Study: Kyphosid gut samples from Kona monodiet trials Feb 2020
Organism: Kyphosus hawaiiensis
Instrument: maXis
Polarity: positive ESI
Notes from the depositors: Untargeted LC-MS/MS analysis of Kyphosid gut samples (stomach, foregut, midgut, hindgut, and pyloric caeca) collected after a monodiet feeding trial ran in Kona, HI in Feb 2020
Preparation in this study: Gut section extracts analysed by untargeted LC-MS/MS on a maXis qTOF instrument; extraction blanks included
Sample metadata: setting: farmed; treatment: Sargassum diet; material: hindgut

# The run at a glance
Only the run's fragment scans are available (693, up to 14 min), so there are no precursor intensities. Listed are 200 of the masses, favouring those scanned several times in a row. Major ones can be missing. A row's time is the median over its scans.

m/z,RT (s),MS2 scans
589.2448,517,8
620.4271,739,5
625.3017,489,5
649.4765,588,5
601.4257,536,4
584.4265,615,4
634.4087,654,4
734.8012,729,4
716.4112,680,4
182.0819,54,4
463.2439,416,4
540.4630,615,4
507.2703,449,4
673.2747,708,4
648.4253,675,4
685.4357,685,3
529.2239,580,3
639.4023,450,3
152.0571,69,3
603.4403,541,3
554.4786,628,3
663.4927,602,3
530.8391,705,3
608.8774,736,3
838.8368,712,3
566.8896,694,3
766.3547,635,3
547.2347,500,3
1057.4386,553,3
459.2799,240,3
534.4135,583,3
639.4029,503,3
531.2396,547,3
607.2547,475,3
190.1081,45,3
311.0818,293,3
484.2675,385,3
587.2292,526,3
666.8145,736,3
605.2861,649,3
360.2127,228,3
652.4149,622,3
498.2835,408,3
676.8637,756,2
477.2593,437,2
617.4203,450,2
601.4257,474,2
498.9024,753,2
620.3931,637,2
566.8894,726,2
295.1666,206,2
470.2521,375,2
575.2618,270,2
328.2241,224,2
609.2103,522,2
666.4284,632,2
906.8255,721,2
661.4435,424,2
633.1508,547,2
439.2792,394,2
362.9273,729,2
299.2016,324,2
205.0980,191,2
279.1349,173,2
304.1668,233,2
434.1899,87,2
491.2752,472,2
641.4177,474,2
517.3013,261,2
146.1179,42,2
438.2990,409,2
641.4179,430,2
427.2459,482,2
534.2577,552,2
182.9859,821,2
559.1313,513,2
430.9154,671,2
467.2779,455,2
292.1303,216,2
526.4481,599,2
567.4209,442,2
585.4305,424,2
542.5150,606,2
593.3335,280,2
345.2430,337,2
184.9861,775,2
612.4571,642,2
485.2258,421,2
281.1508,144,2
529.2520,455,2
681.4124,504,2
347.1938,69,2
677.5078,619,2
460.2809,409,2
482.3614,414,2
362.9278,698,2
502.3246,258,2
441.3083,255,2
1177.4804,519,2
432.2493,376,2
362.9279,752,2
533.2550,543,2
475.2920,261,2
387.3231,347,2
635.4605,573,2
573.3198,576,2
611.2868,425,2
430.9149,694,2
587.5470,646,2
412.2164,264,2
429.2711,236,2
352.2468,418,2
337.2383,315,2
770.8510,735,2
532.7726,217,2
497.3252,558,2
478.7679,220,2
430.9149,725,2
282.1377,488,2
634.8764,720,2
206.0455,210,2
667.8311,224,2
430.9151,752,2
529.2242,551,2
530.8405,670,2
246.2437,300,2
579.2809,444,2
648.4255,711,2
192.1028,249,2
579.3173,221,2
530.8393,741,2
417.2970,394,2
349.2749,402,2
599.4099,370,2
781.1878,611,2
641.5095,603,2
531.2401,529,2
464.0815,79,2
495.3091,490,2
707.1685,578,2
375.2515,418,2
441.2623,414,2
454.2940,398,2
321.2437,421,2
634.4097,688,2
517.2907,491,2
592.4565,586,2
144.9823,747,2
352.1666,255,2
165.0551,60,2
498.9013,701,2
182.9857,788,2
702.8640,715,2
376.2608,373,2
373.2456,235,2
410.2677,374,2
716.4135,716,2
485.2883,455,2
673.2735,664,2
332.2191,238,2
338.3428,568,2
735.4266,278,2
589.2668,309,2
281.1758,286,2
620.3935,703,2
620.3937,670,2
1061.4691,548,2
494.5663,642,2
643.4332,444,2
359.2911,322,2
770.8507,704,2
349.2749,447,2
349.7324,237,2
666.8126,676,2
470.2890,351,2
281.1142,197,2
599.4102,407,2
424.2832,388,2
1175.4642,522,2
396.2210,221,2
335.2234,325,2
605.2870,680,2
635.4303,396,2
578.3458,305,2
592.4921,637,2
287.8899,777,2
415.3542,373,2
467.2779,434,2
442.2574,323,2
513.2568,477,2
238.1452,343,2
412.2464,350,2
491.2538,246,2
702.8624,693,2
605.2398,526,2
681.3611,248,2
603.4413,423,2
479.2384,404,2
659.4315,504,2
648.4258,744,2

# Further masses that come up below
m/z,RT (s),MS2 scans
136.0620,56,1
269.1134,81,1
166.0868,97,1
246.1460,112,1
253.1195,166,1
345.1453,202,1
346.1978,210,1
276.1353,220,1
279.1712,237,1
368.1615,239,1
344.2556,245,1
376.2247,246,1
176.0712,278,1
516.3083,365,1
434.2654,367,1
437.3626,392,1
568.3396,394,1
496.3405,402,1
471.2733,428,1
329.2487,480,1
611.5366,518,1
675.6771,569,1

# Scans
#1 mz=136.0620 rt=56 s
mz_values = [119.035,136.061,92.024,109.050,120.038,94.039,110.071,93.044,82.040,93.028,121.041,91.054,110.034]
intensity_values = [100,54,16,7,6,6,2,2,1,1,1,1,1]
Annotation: [M+H]+ of Adenine (C5H5N5); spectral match. Nc1ncnc2[nH]cnc12.
Annotated peaks: m/z 82.040 C3H4N3+ (loss of C2H2N2) | m/z 92.024 C4H2N3+ (loss of CH4N2) | m/z 94.039 C4H4N3+ (loss of CH2N2) | m/z 109.050 C4H5N4+ (loss of HCN) | m/z 119.035 C5H3N4+ (loss of NH3) | m/z 136.061 C5H6N5+ precursor

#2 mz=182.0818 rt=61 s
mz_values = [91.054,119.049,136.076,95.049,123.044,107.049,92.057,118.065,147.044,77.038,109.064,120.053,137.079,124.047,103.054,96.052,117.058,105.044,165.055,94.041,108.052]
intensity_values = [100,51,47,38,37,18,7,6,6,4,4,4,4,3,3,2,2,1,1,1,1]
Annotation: [M+H]+, C9H11NO3, NC(Cc1ccc(O)cc1)C(=O)O, Tyrosine [level 2]. Compound class: Carboxylic acids and derivatives.
Annotated peaks: m/z 77.038 C6H5+ phenyl | m/z 91.054 C7H7+ benzyl/tropylium | m/z 95.049 C6H7O+ from *c1ccc(O)cc1 | m/z 103.054 C8H7+ (loss of CH5NO3) | m/z 107.049 C7H7O+ hydroxybenzyl | m/z 109.064 C7H9O+ from *Cc1ccc(O)cc1 | m/z 118.065 C8H8N+ (loss of CH2O2 + H2O) | m/z 119.049 C8H7O+ (loss of CH5NO2) | m/z 123.044 C7H7O2+ (loss of C2H5NO) | m/z 136.076 C8H10NO+ tyrosine immonium | m/z 147.044 C9H7O2+ (loss of H2O + NH3) | m/z 165.055 C9H9O3+ (loss of NH3)

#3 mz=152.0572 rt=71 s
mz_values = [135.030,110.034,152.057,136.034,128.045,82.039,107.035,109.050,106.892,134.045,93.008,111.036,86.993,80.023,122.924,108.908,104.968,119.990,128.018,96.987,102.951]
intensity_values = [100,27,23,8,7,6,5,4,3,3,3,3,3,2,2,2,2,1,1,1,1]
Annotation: Putatively guanine (C5H5N5O, [M+H]+): Nc1nc(=O)c2[nH]cnc2[nH]1 Ambiguous: Isoguanine (Nc1nc(=O)[nH]c2nc[nH]c12) fits too.
Annotated peaks: m/z 109.050 C4H5N4+ (loss of HNCO) | m/z 110.034 C4H4N3O+ (loss of CH2N2) | m/z 134.045 C5H4N5+ (loss of H2O) | m/z 135.030 C5H3N4O+ (loss of NH3) | m/z 152.057 C5H6N5O+ precursor

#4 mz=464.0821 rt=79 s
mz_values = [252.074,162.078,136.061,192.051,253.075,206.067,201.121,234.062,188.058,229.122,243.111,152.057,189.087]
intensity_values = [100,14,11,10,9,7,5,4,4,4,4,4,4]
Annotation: C14H18N5O11P, seen as [M+H]+. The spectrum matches 2-[[9-[(2S,3S,4R,5R)-3,4-dihydroxy-5-(phosphonooxymethyl)oxolan-2-yl]purin-6-yl]amino]butanedioic acid, O=C(O)CC(Nc1ncnc2c1ncn2C1OC(COP(=O)(O)O)C(O)C1O)C(=O)O (MSI level 2).
Annotated peaks: m/z 136.061 C4H10NO4+ | m/z 234.062 C9H8N5O3+ | m/z 252.074 C7H15N3O5P+

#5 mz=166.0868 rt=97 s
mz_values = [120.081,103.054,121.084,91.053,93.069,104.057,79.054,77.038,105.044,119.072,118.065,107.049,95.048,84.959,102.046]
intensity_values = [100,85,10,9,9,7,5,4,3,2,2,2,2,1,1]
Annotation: Phenylalanine, C9H11NO2, [M+H]+, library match (level 2). SMILES OC(=O)C(N)Cc1ccccc1. Compound class: Organic acids and derivatives > Carboxylic acids and derivatives.
Annotated peaks: m/z 79.054 C6H7+ from *c1ccccc1 | m/z 91.053 C7H7+ benzyl/tropylium | m/z 93.069 C7H9+ from *Cc1ccccc1 | m/z 103.054 C8H7+ (loss of CH5NO2) | m/z 120.081 C8H10N+ phenylalanine immonium

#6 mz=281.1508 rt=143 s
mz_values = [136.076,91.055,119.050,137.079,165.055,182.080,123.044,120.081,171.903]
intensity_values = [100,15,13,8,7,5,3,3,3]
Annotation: C14H20N2O4, [M+H]+: Tyrosyl-Valine or an isomer (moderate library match). CC(C)C(NC(=O)C(N)Cc1ccc(O)cc1)C(=O)O. Compound class: Organic acids and derivatives > Carboxylic acids and derivatives.
Annotated peaks: m/z 91.055 C7H7+ (loss of C7H14N2O4) | m/z 119.050 C8H7O+ (loss of C6H14N2O3) | m/z 120.081 C8H10N+ (loss of C6H11NO4) | m/z 136.076 C8H10NO+ (loss of C6H11NO3)

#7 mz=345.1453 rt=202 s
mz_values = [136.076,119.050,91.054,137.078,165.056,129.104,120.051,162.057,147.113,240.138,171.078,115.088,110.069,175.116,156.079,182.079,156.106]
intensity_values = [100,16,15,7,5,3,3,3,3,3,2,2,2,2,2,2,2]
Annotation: Tyr-Tyr, C18H20N2O5, [M+H]+, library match (level 2). SMILES NC(Cc1ccc(O)cc1)C(=O)NC(Cc1ccc(O)cc1)C(=O)O. (Organic acids and derivatives > Carboxylic acids and derivatives).
Annotated peaks: m/z 91.054 C7H7+ benzyl/tropylium | m/z 119.050 C8H7O+ | m/z 136.076 C8H10NO+ tyrosine immonium | m/z 165.056 C9H9O3+ from *C(Cc1ccc(O)cc1)C(=O)O

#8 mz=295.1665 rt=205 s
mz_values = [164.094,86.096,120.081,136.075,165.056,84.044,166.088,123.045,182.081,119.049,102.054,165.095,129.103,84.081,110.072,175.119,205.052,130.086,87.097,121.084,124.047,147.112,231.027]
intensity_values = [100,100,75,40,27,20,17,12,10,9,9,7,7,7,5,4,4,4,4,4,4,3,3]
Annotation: Likely H-Leu-Tyr-OH, CC(C)CC(N)C(=O)NC(Cc1ccc(O)cc1)C(=O)O or a close isomer (C15H22N2O4, [M+H]+). Class: Carboxylic acids and derivatives.
Annotated peaks: m/z 84.044 C4H6NO+ | m/z 84.081 C5H10N+ | m/z 86.096 C5H12N+ | m/z 102.054 C4H8NO2+ (loss of C11H15NO2) | m/z 119.049 C8H7O+ (loss of C7H16N2O3) | m/z 120.081 C8H10N+ (loss of C7H13NO4) | m/z 123.045 C7H7O2+ (loss of C8H16N2O2) | m/z 129.103 C6H13N2O+ (loss of C9H10O3) | m/z 130.086 C6H12NO2+ (loss of C9H11NO2) | m/z 164.094 C9H12N2O+• | m/z 182.081 C9H12NO3+ (loss of C6H11NO)
Structure candidates for C15H22N2O4 [M+H]+, most likely first: H-Leu-Tyr-OH, CC(C)CC(N)C(=O)NC(Cc1ccc(O)cc1)C(=O)O 15% | Ile-Tyr, CCC(C)C(N)C(=O)NC(Cc1ccc(O)cc1)C(=O)O 8% | 2-(6-aminohexanoylamino)-3-(4-hydroxyphenyl)propanoic acid, NCCCCCC(=O)NC(Cc1ccc(O)cc1)C(=O)O 4% | something else 73%

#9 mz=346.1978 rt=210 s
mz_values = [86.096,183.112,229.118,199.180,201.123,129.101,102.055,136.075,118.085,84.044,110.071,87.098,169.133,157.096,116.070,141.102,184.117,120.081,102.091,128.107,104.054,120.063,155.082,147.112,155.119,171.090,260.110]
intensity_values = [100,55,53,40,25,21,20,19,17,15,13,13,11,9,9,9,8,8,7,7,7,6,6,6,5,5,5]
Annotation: [M+H]+ of C15H27N3O6; a weak lead is Glu-Val-Val, CC(C)C(NC(=O)C(NC(=O)C(N)CCC(=O)O)C(C)C)C(=O)O or something close to it.
Annotated peaks: m/z 84.044 C4H6NO+ | m/z 86.096 C5H12N+ | m/z 102.055 C4H8NO2+ | m/z 102.091 C5H12NO+ | m/z 110.071 C5H8N3+ | m/z 116.070 C5H10NO2+ | m/z 118.085 C5H12NO2+ | m/z 120.081 C8H10N+ | m/z 128.107 C7H14NO+ | m/z 129.101 C6H13N2O+ | m/z 136.075 C8H10NO+ | m/z 141.102 C7H13N2O+ | m/z 147.112 C6H15N2O2+ (loss of C9H13NO4) | m/z 155.082 C7H11N2O2+ (loss of C8H17NO4) | m/z 155.119 C8H15N2O+ (loss of C7H13NO5) | m/z 169.133 C9H17N2O+ (loss of C6H11NO5) | m/z 183.112 C9H15N2O2+ (loss of C6H13NO4) | m/z 199.180 C11H23N2O+ (loss of C4H5NO5) | m/z 201.123 C9H17N2O3+ (loss of C6H11NO3) | m/z 229.118 C10H17N2O4+ (loss of C5H11NO2)
Structure candidates for C15H27N3O6 [M+H]+, most likely first: Glu-Val-Val, CC(C)C(NC(=O)C(NC(=O)C(N)CCC(=O)O)C(C)C)C(=O)O 37% | something else 63%

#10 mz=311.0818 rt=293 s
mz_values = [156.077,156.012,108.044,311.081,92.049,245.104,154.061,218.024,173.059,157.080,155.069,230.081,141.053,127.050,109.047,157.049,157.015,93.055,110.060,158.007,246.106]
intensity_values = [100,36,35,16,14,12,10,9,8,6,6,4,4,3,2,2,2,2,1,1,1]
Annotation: Likely Sulfadimethoxine, COc1cc(NS(=O)(=O)c2ccc(N)cc2)nc(OC)n1 (C12H14N4O4S, [M+H]+).
Annotated peaks: m/z 92.049 C6H6N+ from *c1ccc(N)cc1 | m/z 108.044 C6H6NO+ | m/z 154.061 C6H8N3O2+ from *Nc1cc(OC)nc(OC)n1 | m/z 156.012 C6H6NO2S+ from *S(=O)(=O)c1ccc(N)cc1 | m/z 156.077 C6H10N3O2+ from *Nc1cc(OC)nc(OC)n1 | m/z 218.024 C6H8N3O4S+ from *S(=O)(=O)Nc1cc(OC)nc(OC)n1 | m/z 245.104 C12H13N4O2+ (loss of H2O2S) | m/z 311.081 C12H15N4O4S+ precursor
Structure candidates for C12H14N4O4S [M+H]+, most likely first: Sulfadimethoxine, COc1cc(NS(=O)(=O)c2ccc(N)cc2)nc(OC)n1 79% | sulphamoprine, COc1cc(OC)nc(NS(=O)(=O)c2ccc(N)cc2)n1 9% | Sulfadoxine, COc1ncnc(NS(=O)(=O)c2ccc(N)cc2)c1OC 5% | something else 7%

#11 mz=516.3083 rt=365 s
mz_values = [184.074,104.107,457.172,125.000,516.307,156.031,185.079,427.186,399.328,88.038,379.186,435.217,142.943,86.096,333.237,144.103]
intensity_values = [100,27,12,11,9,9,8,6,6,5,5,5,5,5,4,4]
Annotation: Level 3: LPC 18:4 | C26H46NO7P | [M+H]+.
Annotated peaks: m/z 86.096 C5H12N+ | m/z 104.107 C5H14NO+ | m/z 125.000 C2H6O4P+ | m/z 184.074 C5H15NO4P+ | m/z 379.186 C17H32O7P+ (loss of C9H15N) | m/z 516.307 C26H47NO7P+ precursor

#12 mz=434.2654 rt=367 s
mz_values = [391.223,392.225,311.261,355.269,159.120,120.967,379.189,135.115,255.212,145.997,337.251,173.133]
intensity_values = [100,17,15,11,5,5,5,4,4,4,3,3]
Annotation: Tentatively the lipid LPE O-14:0 (C19H42NO6P, [M+Na]+).
Annotated peaks: m/z 391.223 C17H37NaO6P+ (loss of C2H5N)

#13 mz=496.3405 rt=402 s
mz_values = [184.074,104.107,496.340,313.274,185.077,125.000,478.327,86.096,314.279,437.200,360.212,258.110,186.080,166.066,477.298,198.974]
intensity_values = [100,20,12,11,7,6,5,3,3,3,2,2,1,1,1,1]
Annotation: Lipid: LPC 16:0 (C24H50NO7P, [M+H]+).
Annotated peaks: m/z 104.107 C5H14NO+ | m/z 125.000 C2H6O4P+ | m/z 184.074 C5H15NO4P+ | m/z 313.274 C19H37O3+ (loss of C5H14NO4P) | m/z 478.327 C24H49NO6P+ (loss of H2O) | m/z 496.340 C24H51NO7P+ precursor

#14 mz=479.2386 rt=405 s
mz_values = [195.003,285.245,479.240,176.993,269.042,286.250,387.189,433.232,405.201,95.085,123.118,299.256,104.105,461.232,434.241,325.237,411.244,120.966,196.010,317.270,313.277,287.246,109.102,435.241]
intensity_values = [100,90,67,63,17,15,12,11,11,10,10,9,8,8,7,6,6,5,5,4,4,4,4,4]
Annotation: Likely the lipid LPG 14:0 (C20H41O9P, [M+Na]+).
Annotated peaks: m/z 95.085 C7H11+ | m/z 123.118 C9H15+ | m/z 176.993 C3H7NaO5P+ | m/z 195.003 C3H9NaO6P+ | m/z 269.042 C8H14O8P+ | m/z 317.270 C18H37O4+ (loss of C2H4NaO5P) | m/z 325.237 C19H33O4+ | m/z 387.189 C17H33NaO6P+ (loss of C3H8O3) | m/z 405.201 C17H35NaO7P+ (loss of C3H6O2) | m/z 433.232 C19H39NaO7P+ (loss of CH2O2) | m/z 479.240 C20H41NaO9P+ precursor

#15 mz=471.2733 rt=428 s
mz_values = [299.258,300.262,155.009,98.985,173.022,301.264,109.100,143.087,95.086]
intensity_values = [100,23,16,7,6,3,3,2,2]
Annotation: Lipid LPG 15:0 (C21H43O9P, [M+H]+); chains and positions are not fixed.
Annotated peaks: m/z 98.985 H4O4P+ | m/z 173.022 C3H10O6P+ | m/z 299.258 C18H35O3+ (loss of C3H9O6P)

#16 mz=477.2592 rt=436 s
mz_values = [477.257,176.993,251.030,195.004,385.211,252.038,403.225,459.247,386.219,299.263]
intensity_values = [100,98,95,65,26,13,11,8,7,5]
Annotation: Tentatively the lipid LPG O-15:1 (C21H43O8P, [M+Na]+).
Annotated peaks: m/z 176.993 C3H7NaO5P+ | m/z 251.030 C6H13NaO7P+ | m/z 385.211 C18H35NaO5P+ (loss of C3H8O3) | m/z 403.225 C20H36O6P+ | m/z 459.247 C21H41NaO7P+ (loss of H2O) | m/z 477.257 C21H43NaO8P+ precursor

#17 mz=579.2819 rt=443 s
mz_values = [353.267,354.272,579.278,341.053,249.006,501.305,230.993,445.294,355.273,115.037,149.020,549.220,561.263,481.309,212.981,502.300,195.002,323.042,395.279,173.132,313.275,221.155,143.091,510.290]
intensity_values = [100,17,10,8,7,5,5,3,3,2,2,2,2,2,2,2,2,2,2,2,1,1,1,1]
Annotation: Likely the lipid SQMG 16:0 (C25H48O11S, [M+Na]+).
Annotated peaks: m/z 249.006 C8H9O7S+ | m/z 353.267 C19H38NaO4+ | m/z 501.305 C24H46NaO9+ (loss of CH2O2S) | m/z 579.278 C25H48NaO11S+ precursor

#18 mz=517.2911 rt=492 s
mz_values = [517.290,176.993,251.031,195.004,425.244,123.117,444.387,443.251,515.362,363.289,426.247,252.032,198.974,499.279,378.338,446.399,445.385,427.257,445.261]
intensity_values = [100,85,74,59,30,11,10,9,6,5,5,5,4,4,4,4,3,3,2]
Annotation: Tentatively the lipid LPG O-18:2 (C24H47O8P, [M+Na]+).

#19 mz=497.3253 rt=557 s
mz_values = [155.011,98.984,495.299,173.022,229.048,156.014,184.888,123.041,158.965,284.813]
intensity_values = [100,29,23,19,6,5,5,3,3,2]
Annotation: Lipid LPG O-18:1 (C24H49O8P, [M+H]+); chains and positions are not fixed.
Annotated peaks: m/z 98.984 H4O4P+ | m/z 155.011 C3H8O5P+ | m/z 173.022 C3H10O6P+ | m/z 229.048 C6H14O7P+

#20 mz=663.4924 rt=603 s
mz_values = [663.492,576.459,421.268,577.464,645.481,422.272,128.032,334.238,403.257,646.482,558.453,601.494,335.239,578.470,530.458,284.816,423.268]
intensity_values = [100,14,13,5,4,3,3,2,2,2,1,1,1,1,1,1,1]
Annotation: [M+Na]+ of C36H68N2O7; a weak lead is Topostin D (D640), CCCCCCCCCCCCCC(CC(=O)NCC(=O)NC(CO)C(=O)O)OC(=O)CCCCCCCCCCCC(C)C or something close to it.
Annotated peaks: m/z 128.032 C3H7NNaO3+ | m/z 334.238 C20H32NO3+ | m/z 403.257 C21H36N2NaO4+ | m/z 421.268 C21H38N2NaO5+ | m/z 530.458 C34H60NO3+ | m/z 558.453 C35H60NO4+ | m/z 601.494 C35H66N2NaO4+ (loss of CH2O3) | m/z 645.481 C36H66N2NaO6+ (loss of H2O) | m/z 663.492 C36H68N2NaO7+ precursor

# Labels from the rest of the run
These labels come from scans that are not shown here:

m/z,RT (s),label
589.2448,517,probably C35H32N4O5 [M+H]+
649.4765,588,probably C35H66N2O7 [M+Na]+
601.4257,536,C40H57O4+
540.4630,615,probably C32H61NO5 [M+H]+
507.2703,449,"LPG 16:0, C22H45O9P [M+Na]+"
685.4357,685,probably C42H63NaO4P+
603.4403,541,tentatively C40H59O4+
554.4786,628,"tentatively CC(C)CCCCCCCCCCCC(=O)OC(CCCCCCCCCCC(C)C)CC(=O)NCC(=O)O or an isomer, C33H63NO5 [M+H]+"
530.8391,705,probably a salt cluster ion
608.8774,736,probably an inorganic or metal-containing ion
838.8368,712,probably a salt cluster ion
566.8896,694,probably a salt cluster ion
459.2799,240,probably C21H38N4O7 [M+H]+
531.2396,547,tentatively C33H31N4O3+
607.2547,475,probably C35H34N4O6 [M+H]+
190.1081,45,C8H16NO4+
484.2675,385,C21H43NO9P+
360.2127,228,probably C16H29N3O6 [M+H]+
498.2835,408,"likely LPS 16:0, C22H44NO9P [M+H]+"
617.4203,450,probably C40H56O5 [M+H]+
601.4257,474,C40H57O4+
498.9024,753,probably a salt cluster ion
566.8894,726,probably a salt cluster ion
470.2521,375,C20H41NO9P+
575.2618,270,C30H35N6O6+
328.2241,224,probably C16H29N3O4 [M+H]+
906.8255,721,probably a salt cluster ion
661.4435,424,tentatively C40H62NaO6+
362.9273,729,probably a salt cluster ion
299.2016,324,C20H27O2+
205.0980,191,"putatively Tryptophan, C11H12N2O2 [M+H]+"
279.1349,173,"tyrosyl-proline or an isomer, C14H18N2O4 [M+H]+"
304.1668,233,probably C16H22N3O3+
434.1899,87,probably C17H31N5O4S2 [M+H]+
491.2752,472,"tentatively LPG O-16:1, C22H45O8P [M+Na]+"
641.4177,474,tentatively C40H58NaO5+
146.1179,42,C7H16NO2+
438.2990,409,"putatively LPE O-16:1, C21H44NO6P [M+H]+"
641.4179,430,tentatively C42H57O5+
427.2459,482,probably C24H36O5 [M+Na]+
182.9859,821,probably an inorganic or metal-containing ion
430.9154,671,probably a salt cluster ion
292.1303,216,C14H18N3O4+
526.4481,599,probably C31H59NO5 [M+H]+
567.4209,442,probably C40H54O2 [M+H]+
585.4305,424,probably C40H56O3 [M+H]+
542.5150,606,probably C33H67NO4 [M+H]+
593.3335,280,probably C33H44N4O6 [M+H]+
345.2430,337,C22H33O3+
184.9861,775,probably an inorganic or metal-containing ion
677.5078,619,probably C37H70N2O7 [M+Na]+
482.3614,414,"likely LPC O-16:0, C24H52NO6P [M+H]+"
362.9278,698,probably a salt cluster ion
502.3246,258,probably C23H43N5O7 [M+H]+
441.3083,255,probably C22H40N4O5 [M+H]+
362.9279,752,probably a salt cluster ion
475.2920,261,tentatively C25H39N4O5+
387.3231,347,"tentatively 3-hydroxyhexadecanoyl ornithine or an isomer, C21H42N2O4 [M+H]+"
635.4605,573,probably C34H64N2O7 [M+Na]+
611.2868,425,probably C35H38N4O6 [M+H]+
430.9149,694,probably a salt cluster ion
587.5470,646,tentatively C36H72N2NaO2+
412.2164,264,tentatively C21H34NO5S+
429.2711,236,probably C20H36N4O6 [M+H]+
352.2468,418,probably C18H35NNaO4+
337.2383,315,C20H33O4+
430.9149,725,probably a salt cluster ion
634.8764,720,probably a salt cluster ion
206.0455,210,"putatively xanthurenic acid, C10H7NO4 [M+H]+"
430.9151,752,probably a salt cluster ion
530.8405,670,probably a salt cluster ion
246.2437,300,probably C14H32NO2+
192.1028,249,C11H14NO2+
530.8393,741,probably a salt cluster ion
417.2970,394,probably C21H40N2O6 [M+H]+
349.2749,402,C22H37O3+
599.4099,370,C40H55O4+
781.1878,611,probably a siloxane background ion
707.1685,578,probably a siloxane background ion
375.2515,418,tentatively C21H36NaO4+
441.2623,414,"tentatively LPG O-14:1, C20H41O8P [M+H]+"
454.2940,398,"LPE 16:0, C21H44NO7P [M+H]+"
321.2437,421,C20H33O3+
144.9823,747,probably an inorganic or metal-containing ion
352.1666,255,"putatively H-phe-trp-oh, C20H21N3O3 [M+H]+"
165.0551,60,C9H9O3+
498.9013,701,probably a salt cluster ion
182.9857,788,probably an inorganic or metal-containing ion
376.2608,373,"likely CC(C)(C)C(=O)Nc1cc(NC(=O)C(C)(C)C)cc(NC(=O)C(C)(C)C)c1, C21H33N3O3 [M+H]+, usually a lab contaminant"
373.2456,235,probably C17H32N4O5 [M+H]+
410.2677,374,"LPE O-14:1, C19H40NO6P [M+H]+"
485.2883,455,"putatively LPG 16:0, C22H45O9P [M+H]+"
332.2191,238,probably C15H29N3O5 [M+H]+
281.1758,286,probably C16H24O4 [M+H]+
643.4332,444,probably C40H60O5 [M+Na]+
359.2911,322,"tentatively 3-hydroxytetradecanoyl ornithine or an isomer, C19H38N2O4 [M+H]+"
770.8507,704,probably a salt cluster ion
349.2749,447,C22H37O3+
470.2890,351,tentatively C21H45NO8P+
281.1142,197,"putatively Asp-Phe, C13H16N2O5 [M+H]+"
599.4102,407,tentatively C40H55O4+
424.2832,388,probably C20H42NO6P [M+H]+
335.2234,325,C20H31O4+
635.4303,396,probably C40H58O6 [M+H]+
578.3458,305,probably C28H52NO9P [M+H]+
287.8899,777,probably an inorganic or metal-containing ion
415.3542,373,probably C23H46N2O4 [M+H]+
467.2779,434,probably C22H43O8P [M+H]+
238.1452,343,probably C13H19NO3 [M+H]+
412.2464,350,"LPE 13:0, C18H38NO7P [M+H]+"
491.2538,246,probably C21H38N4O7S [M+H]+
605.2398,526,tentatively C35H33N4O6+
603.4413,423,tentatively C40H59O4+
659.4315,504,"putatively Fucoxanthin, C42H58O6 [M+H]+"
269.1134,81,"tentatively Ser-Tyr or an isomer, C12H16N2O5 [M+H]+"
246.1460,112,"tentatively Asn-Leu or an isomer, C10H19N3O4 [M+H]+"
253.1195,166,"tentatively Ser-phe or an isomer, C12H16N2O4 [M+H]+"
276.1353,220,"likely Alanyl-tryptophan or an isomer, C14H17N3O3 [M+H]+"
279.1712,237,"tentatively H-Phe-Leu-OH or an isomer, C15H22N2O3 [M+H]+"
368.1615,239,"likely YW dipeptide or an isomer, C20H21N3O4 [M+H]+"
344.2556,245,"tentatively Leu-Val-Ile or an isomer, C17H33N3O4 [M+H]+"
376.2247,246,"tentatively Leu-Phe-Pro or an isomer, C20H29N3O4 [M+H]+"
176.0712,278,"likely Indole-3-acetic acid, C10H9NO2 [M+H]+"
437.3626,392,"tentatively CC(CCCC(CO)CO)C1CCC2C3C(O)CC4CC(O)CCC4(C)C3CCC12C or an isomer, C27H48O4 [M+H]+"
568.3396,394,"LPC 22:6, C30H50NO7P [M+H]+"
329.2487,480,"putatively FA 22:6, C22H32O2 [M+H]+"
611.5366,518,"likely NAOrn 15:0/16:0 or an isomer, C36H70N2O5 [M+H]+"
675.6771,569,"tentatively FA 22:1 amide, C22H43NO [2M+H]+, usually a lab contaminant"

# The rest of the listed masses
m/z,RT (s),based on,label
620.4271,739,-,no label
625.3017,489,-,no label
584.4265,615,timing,probably [M+2Na-H]+ of the molecule that gives 540.4630 (C32H61NO5)
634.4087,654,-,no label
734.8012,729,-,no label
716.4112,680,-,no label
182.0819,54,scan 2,"putatively Tyrosine, C9H11NO3 [M+H]+"
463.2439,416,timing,probably [M+Na]+ of the molecule that gives 441.2623 (tentatively LPG O-14:1)
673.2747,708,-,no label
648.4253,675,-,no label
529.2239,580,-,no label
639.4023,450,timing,probably [M+Na]+ of the molecule that gives 617.4203 (C40H56O5)
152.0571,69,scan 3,"putatively guanine or an isomer, C5H5N5O [M+H]+"
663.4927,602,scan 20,"tentatively Topostin D (D640) or an isomer, C36H68N2O7 [M+Na]+"
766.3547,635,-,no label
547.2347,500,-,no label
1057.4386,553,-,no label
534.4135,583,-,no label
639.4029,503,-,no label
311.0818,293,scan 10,"likely Sulfadimethoxine, C12H14N4O4S [M+H]+, often an added standard"
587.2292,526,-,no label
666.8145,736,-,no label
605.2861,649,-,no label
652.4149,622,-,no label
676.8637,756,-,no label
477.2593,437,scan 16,"tentatively LPG O-15:1, C21H43O8P [M+Na]+"
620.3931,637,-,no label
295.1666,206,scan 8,"likely H-Leu-Tyr-OH or an isomer, C15H22N2O4 [M+H]+"
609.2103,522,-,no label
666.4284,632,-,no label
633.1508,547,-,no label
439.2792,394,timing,probably [M+Na]+ of the molecule that gives 417.2970 (C21H40N2O6)
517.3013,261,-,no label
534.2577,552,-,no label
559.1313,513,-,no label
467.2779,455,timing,probably [M+H-H2O]+ of the molecule that gives 485.2883 (putatively LPG 16:0)
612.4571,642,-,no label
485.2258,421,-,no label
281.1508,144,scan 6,"tentatively Tyrosyl-Valine or an isomer, C14H20N2O4 [M+H]+"
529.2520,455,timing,probably [M+2Na-H]+ of the molecule that gives 485.2883 (putatively LPG 16:0)
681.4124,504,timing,probably [M+Na]+ of the molecule that gives 659.4315 (putatively Fucoxanthin)
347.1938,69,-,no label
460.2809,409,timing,probably [M+Na]+ of the molecule that gives 438.2990 (putatively LPE O-16:1)
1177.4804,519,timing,probably [2M+H]+ of the molecule that gives 589.2448 (C35H32N4O5)
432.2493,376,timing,probably [M+Na]+ of the molecule that gives 410.2677 (LPE O-14:1)
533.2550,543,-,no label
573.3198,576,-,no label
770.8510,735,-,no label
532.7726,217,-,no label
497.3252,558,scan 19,"LPG O-18:1, C24H49O8P [M+H]+"
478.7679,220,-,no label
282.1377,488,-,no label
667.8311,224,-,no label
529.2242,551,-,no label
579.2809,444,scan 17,"likely SQMG 16:0, C25H48O11S [M+Na]+"
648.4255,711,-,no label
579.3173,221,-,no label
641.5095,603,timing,probably [M+H]+ of the molecule that gives 663.4927 (tentatively Topostin D (D640) or an isomer)
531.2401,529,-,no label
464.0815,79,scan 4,"putatively 2-[[9-[(2S,3S,4R,5R)-3,4-dihydroxy-5-(phosphonooxymethyl)oxolan-2-yl]purin-6-yl]amino]butanedioic acid, C14H18N5O11P [M+H]+"
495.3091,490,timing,probably [M+H]+ of the molecule that gives 517.2907 (tentatively LPG O-18:2)
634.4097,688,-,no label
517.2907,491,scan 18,"tentatively LPG O-18:2, C24H47O8P [M+Na]+"
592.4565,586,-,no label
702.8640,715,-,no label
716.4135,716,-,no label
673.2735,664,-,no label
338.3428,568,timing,"probably [M+H]+ of the molecule that gives 675.6771 (tentatively FA 22:1 amide), usually a lab contaminant"
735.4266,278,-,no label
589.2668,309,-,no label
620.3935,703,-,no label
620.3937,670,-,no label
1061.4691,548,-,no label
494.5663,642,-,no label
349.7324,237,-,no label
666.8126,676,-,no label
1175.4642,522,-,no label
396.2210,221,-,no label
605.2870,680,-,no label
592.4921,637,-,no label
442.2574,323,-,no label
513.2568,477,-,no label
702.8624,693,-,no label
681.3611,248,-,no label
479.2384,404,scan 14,"likely LPG 14:0, C20H41O9P [M+Na]+"
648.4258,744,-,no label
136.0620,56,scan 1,"putatively Adenine, C5H5N5 [M+H]+"
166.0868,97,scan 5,"putatively Phenylalanine, C9H11NO2 [M+H]+"
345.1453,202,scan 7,"putatively Tyr-Tyr, C18H20N2O5 [M+H]+"
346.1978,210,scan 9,"tentatively Glu-Val-Val or an isomer, C15H27N3O6 [M+H]+"
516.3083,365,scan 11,"LPC 18:4, C26H46NO7P [M+H]+"
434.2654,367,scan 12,"tentatively LPE O-14:0, C19H42NO6P [M+Na]+"
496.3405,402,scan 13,"LPC 16:0, C24H50NO7P [M+H]+"
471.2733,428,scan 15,"LPG 15:0, C21H43O9P [M+H]+"

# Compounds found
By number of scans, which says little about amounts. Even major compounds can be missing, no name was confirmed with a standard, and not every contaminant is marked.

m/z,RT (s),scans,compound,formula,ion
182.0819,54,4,putatively Tyrosine,C9H11NO3,[M+H]+
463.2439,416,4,tentatively LPG O-14:1,C20H41O8P,probably [M+Na]+
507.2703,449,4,LPG 16:0,C22H45O9P,[M+Na]+
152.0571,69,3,putatively guanine or an isomer,C5H5N5O,[M+H]+
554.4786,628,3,tentatively CC(C)CCCCCCCCCCCC(=O)OC(CCCCCCCCCCC(C)C)CC(=O)NCC(=O)O or an isomer,C33H63NO5,[M+H]+
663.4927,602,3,tentatively Topostin D (D640) or an isomer,C36H68N2O7,[M+Na]+
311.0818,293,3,"likely Sulfadimethoxine, often an added standard",C12H14N4O4S,[M+H]+
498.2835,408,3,likely LPS 16:0,C22H44NO9P,[M+H]+
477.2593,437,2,tentatively LPG O-15:1,C21H43O8P,[M+Na]+
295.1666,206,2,likely H-Leu-Tyr-OH or an isomer,C15H22N2O4,[M+H]+
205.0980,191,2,putatively Tryptophan,C11H12N2O2,[M+H]+
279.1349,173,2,tyrosyl-proline or an isomer,C14H18N2O4,[M+H]+
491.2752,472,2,tentatively LPG O-16:1,C22H45O8P,[M+Na]+
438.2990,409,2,putatively LPE O-16:1,C21H44NO6P,[M+H]+
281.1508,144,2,tentatively Tyrosyl-Valine or an isomer,C14H20N2O4,[M+H]+
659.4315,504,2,putatively Fucoxanthin,C42H58O6,[M+H]+
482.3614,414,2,likely LPC O-16:0,C24H52NO6P,[M+H]+
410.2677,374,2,LPE O-14:1,C19H40NO6P,[M+H]+
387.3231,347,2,tentatively 3-hydroxyhexadecanoyl ornithine or an isomer,C21H42N2O4,[M+H]+
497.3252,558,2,LPG O-18:1,C24H49O8P,[M+H]+
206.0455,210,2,putatively xanthurenic acid,C10H7NO4,[M+H]+
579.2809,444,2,likely SQMG 16:0,C25H48O11S,[M+Na]+
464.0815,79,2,"putatively 2-[[9-[(2S,3S,4R,5R)-3,4-dihydroxy-5-(phosphonooxymethyl)oxolan-2-yl]purin-6-yl]amino]butanedioic acid",C14H18N5O11P,[M+H]+
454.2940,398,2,LPE 16:0,C21H44NO7P,[M+H]+
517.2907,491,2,tentatively LPG O-18:2,C24H47O8P,[M+Na]+
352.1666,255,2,putatively H-phe-trp-oh,C20H21N3O3,[M+H]+
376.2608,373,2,"likely CC(C)(C)C(=O)Nc1cc(NC(=O)C(C)(C)C)cc(NC(=O)C(C)(C)C)c1, usually a lab contaminant",C21H33N3O3,[M+H]+
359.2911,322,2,tentatively 3-hydroxytetradecanoyl ornithine or an isomer,C19H38N2O4,[M+H]+
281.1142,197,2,putatively Asp-Phe,C13H16N2O5,[M+H]+
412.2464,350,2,LPE 13:0,C18H38NO7P,[M+H]+
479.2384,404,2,likely LPG 14:0,C20H41O9P,[M+Na]+
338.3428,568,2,"tentatively FA 22:1 amide, usually a lab contaminant",C22H43NO,probably [M+H]+
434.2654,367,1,tentatively LPE O-14:0,C19H42NO6P,[M+Na]+
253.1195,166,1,tentatively Ser-phe or an isomer,C12H16N2O4,[M+H]+
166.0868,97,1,putatively Phenylalanine,C9H11NO2,[M+H]+
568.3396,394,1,LPC 22:6,C30H50NO7P,[M+H]+
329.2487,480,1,putatively FA 22:6,C22H32O2,[M+H]+
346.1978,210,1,tentatively Glu-Val-Val or an isomer,C15H27N3O6,[M+H]+
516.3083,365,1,LPC 18:4,C26H46NO7P,[M+H]+
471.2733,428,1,LPG 15:0,C21H43O9P,[M+H]+
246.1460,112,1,tentatively Asn-Leu or an isomer,C10H19N3O4,[M+H]+
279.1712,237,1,tentatively H-Phe-Leu-OH or an isomer,C15H22N2O3,[M+H]+
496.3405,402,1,LPC 16:0,C24H50NO7P,[M+H]+
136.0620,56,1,putatively Adenine,C5H5N5,[M+H]+
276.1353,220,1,likely Alanyl-tryptophan or an isomer,C14H17N3O3,[M+H]+
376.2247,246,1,tentatively Leu-Phe-Pro or an isomer,C20H29N3O4,[M+H]+
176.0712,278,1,likely Indole-3-acetic acid,C10H9NO2,[M+H]+
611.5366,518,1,likely NAOrn 15:0/16:0 or an isomer,C36H70N2O5,[M+H]+
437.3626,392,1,tentatively CC(CCCC(CO)CO)C1CCC2C3C(O)CC4CC(O)CCC4(C)C3CCC12C or an isomer,C27H48O4,[M+H]+
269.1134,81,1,tentatively Ser-Tyr or an isomer,C12H16N2O5,[M+H]+
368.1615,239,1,likely YW dipeptide or an isomer,C20H21N3O4,[M+H]+
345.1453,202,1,putatively Tyr-Tyr,C18H20N2O5,[M+H]+
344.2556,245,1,tentatively Leu-Val-Ile or an isomer,C17H33N3O4,[M+H]+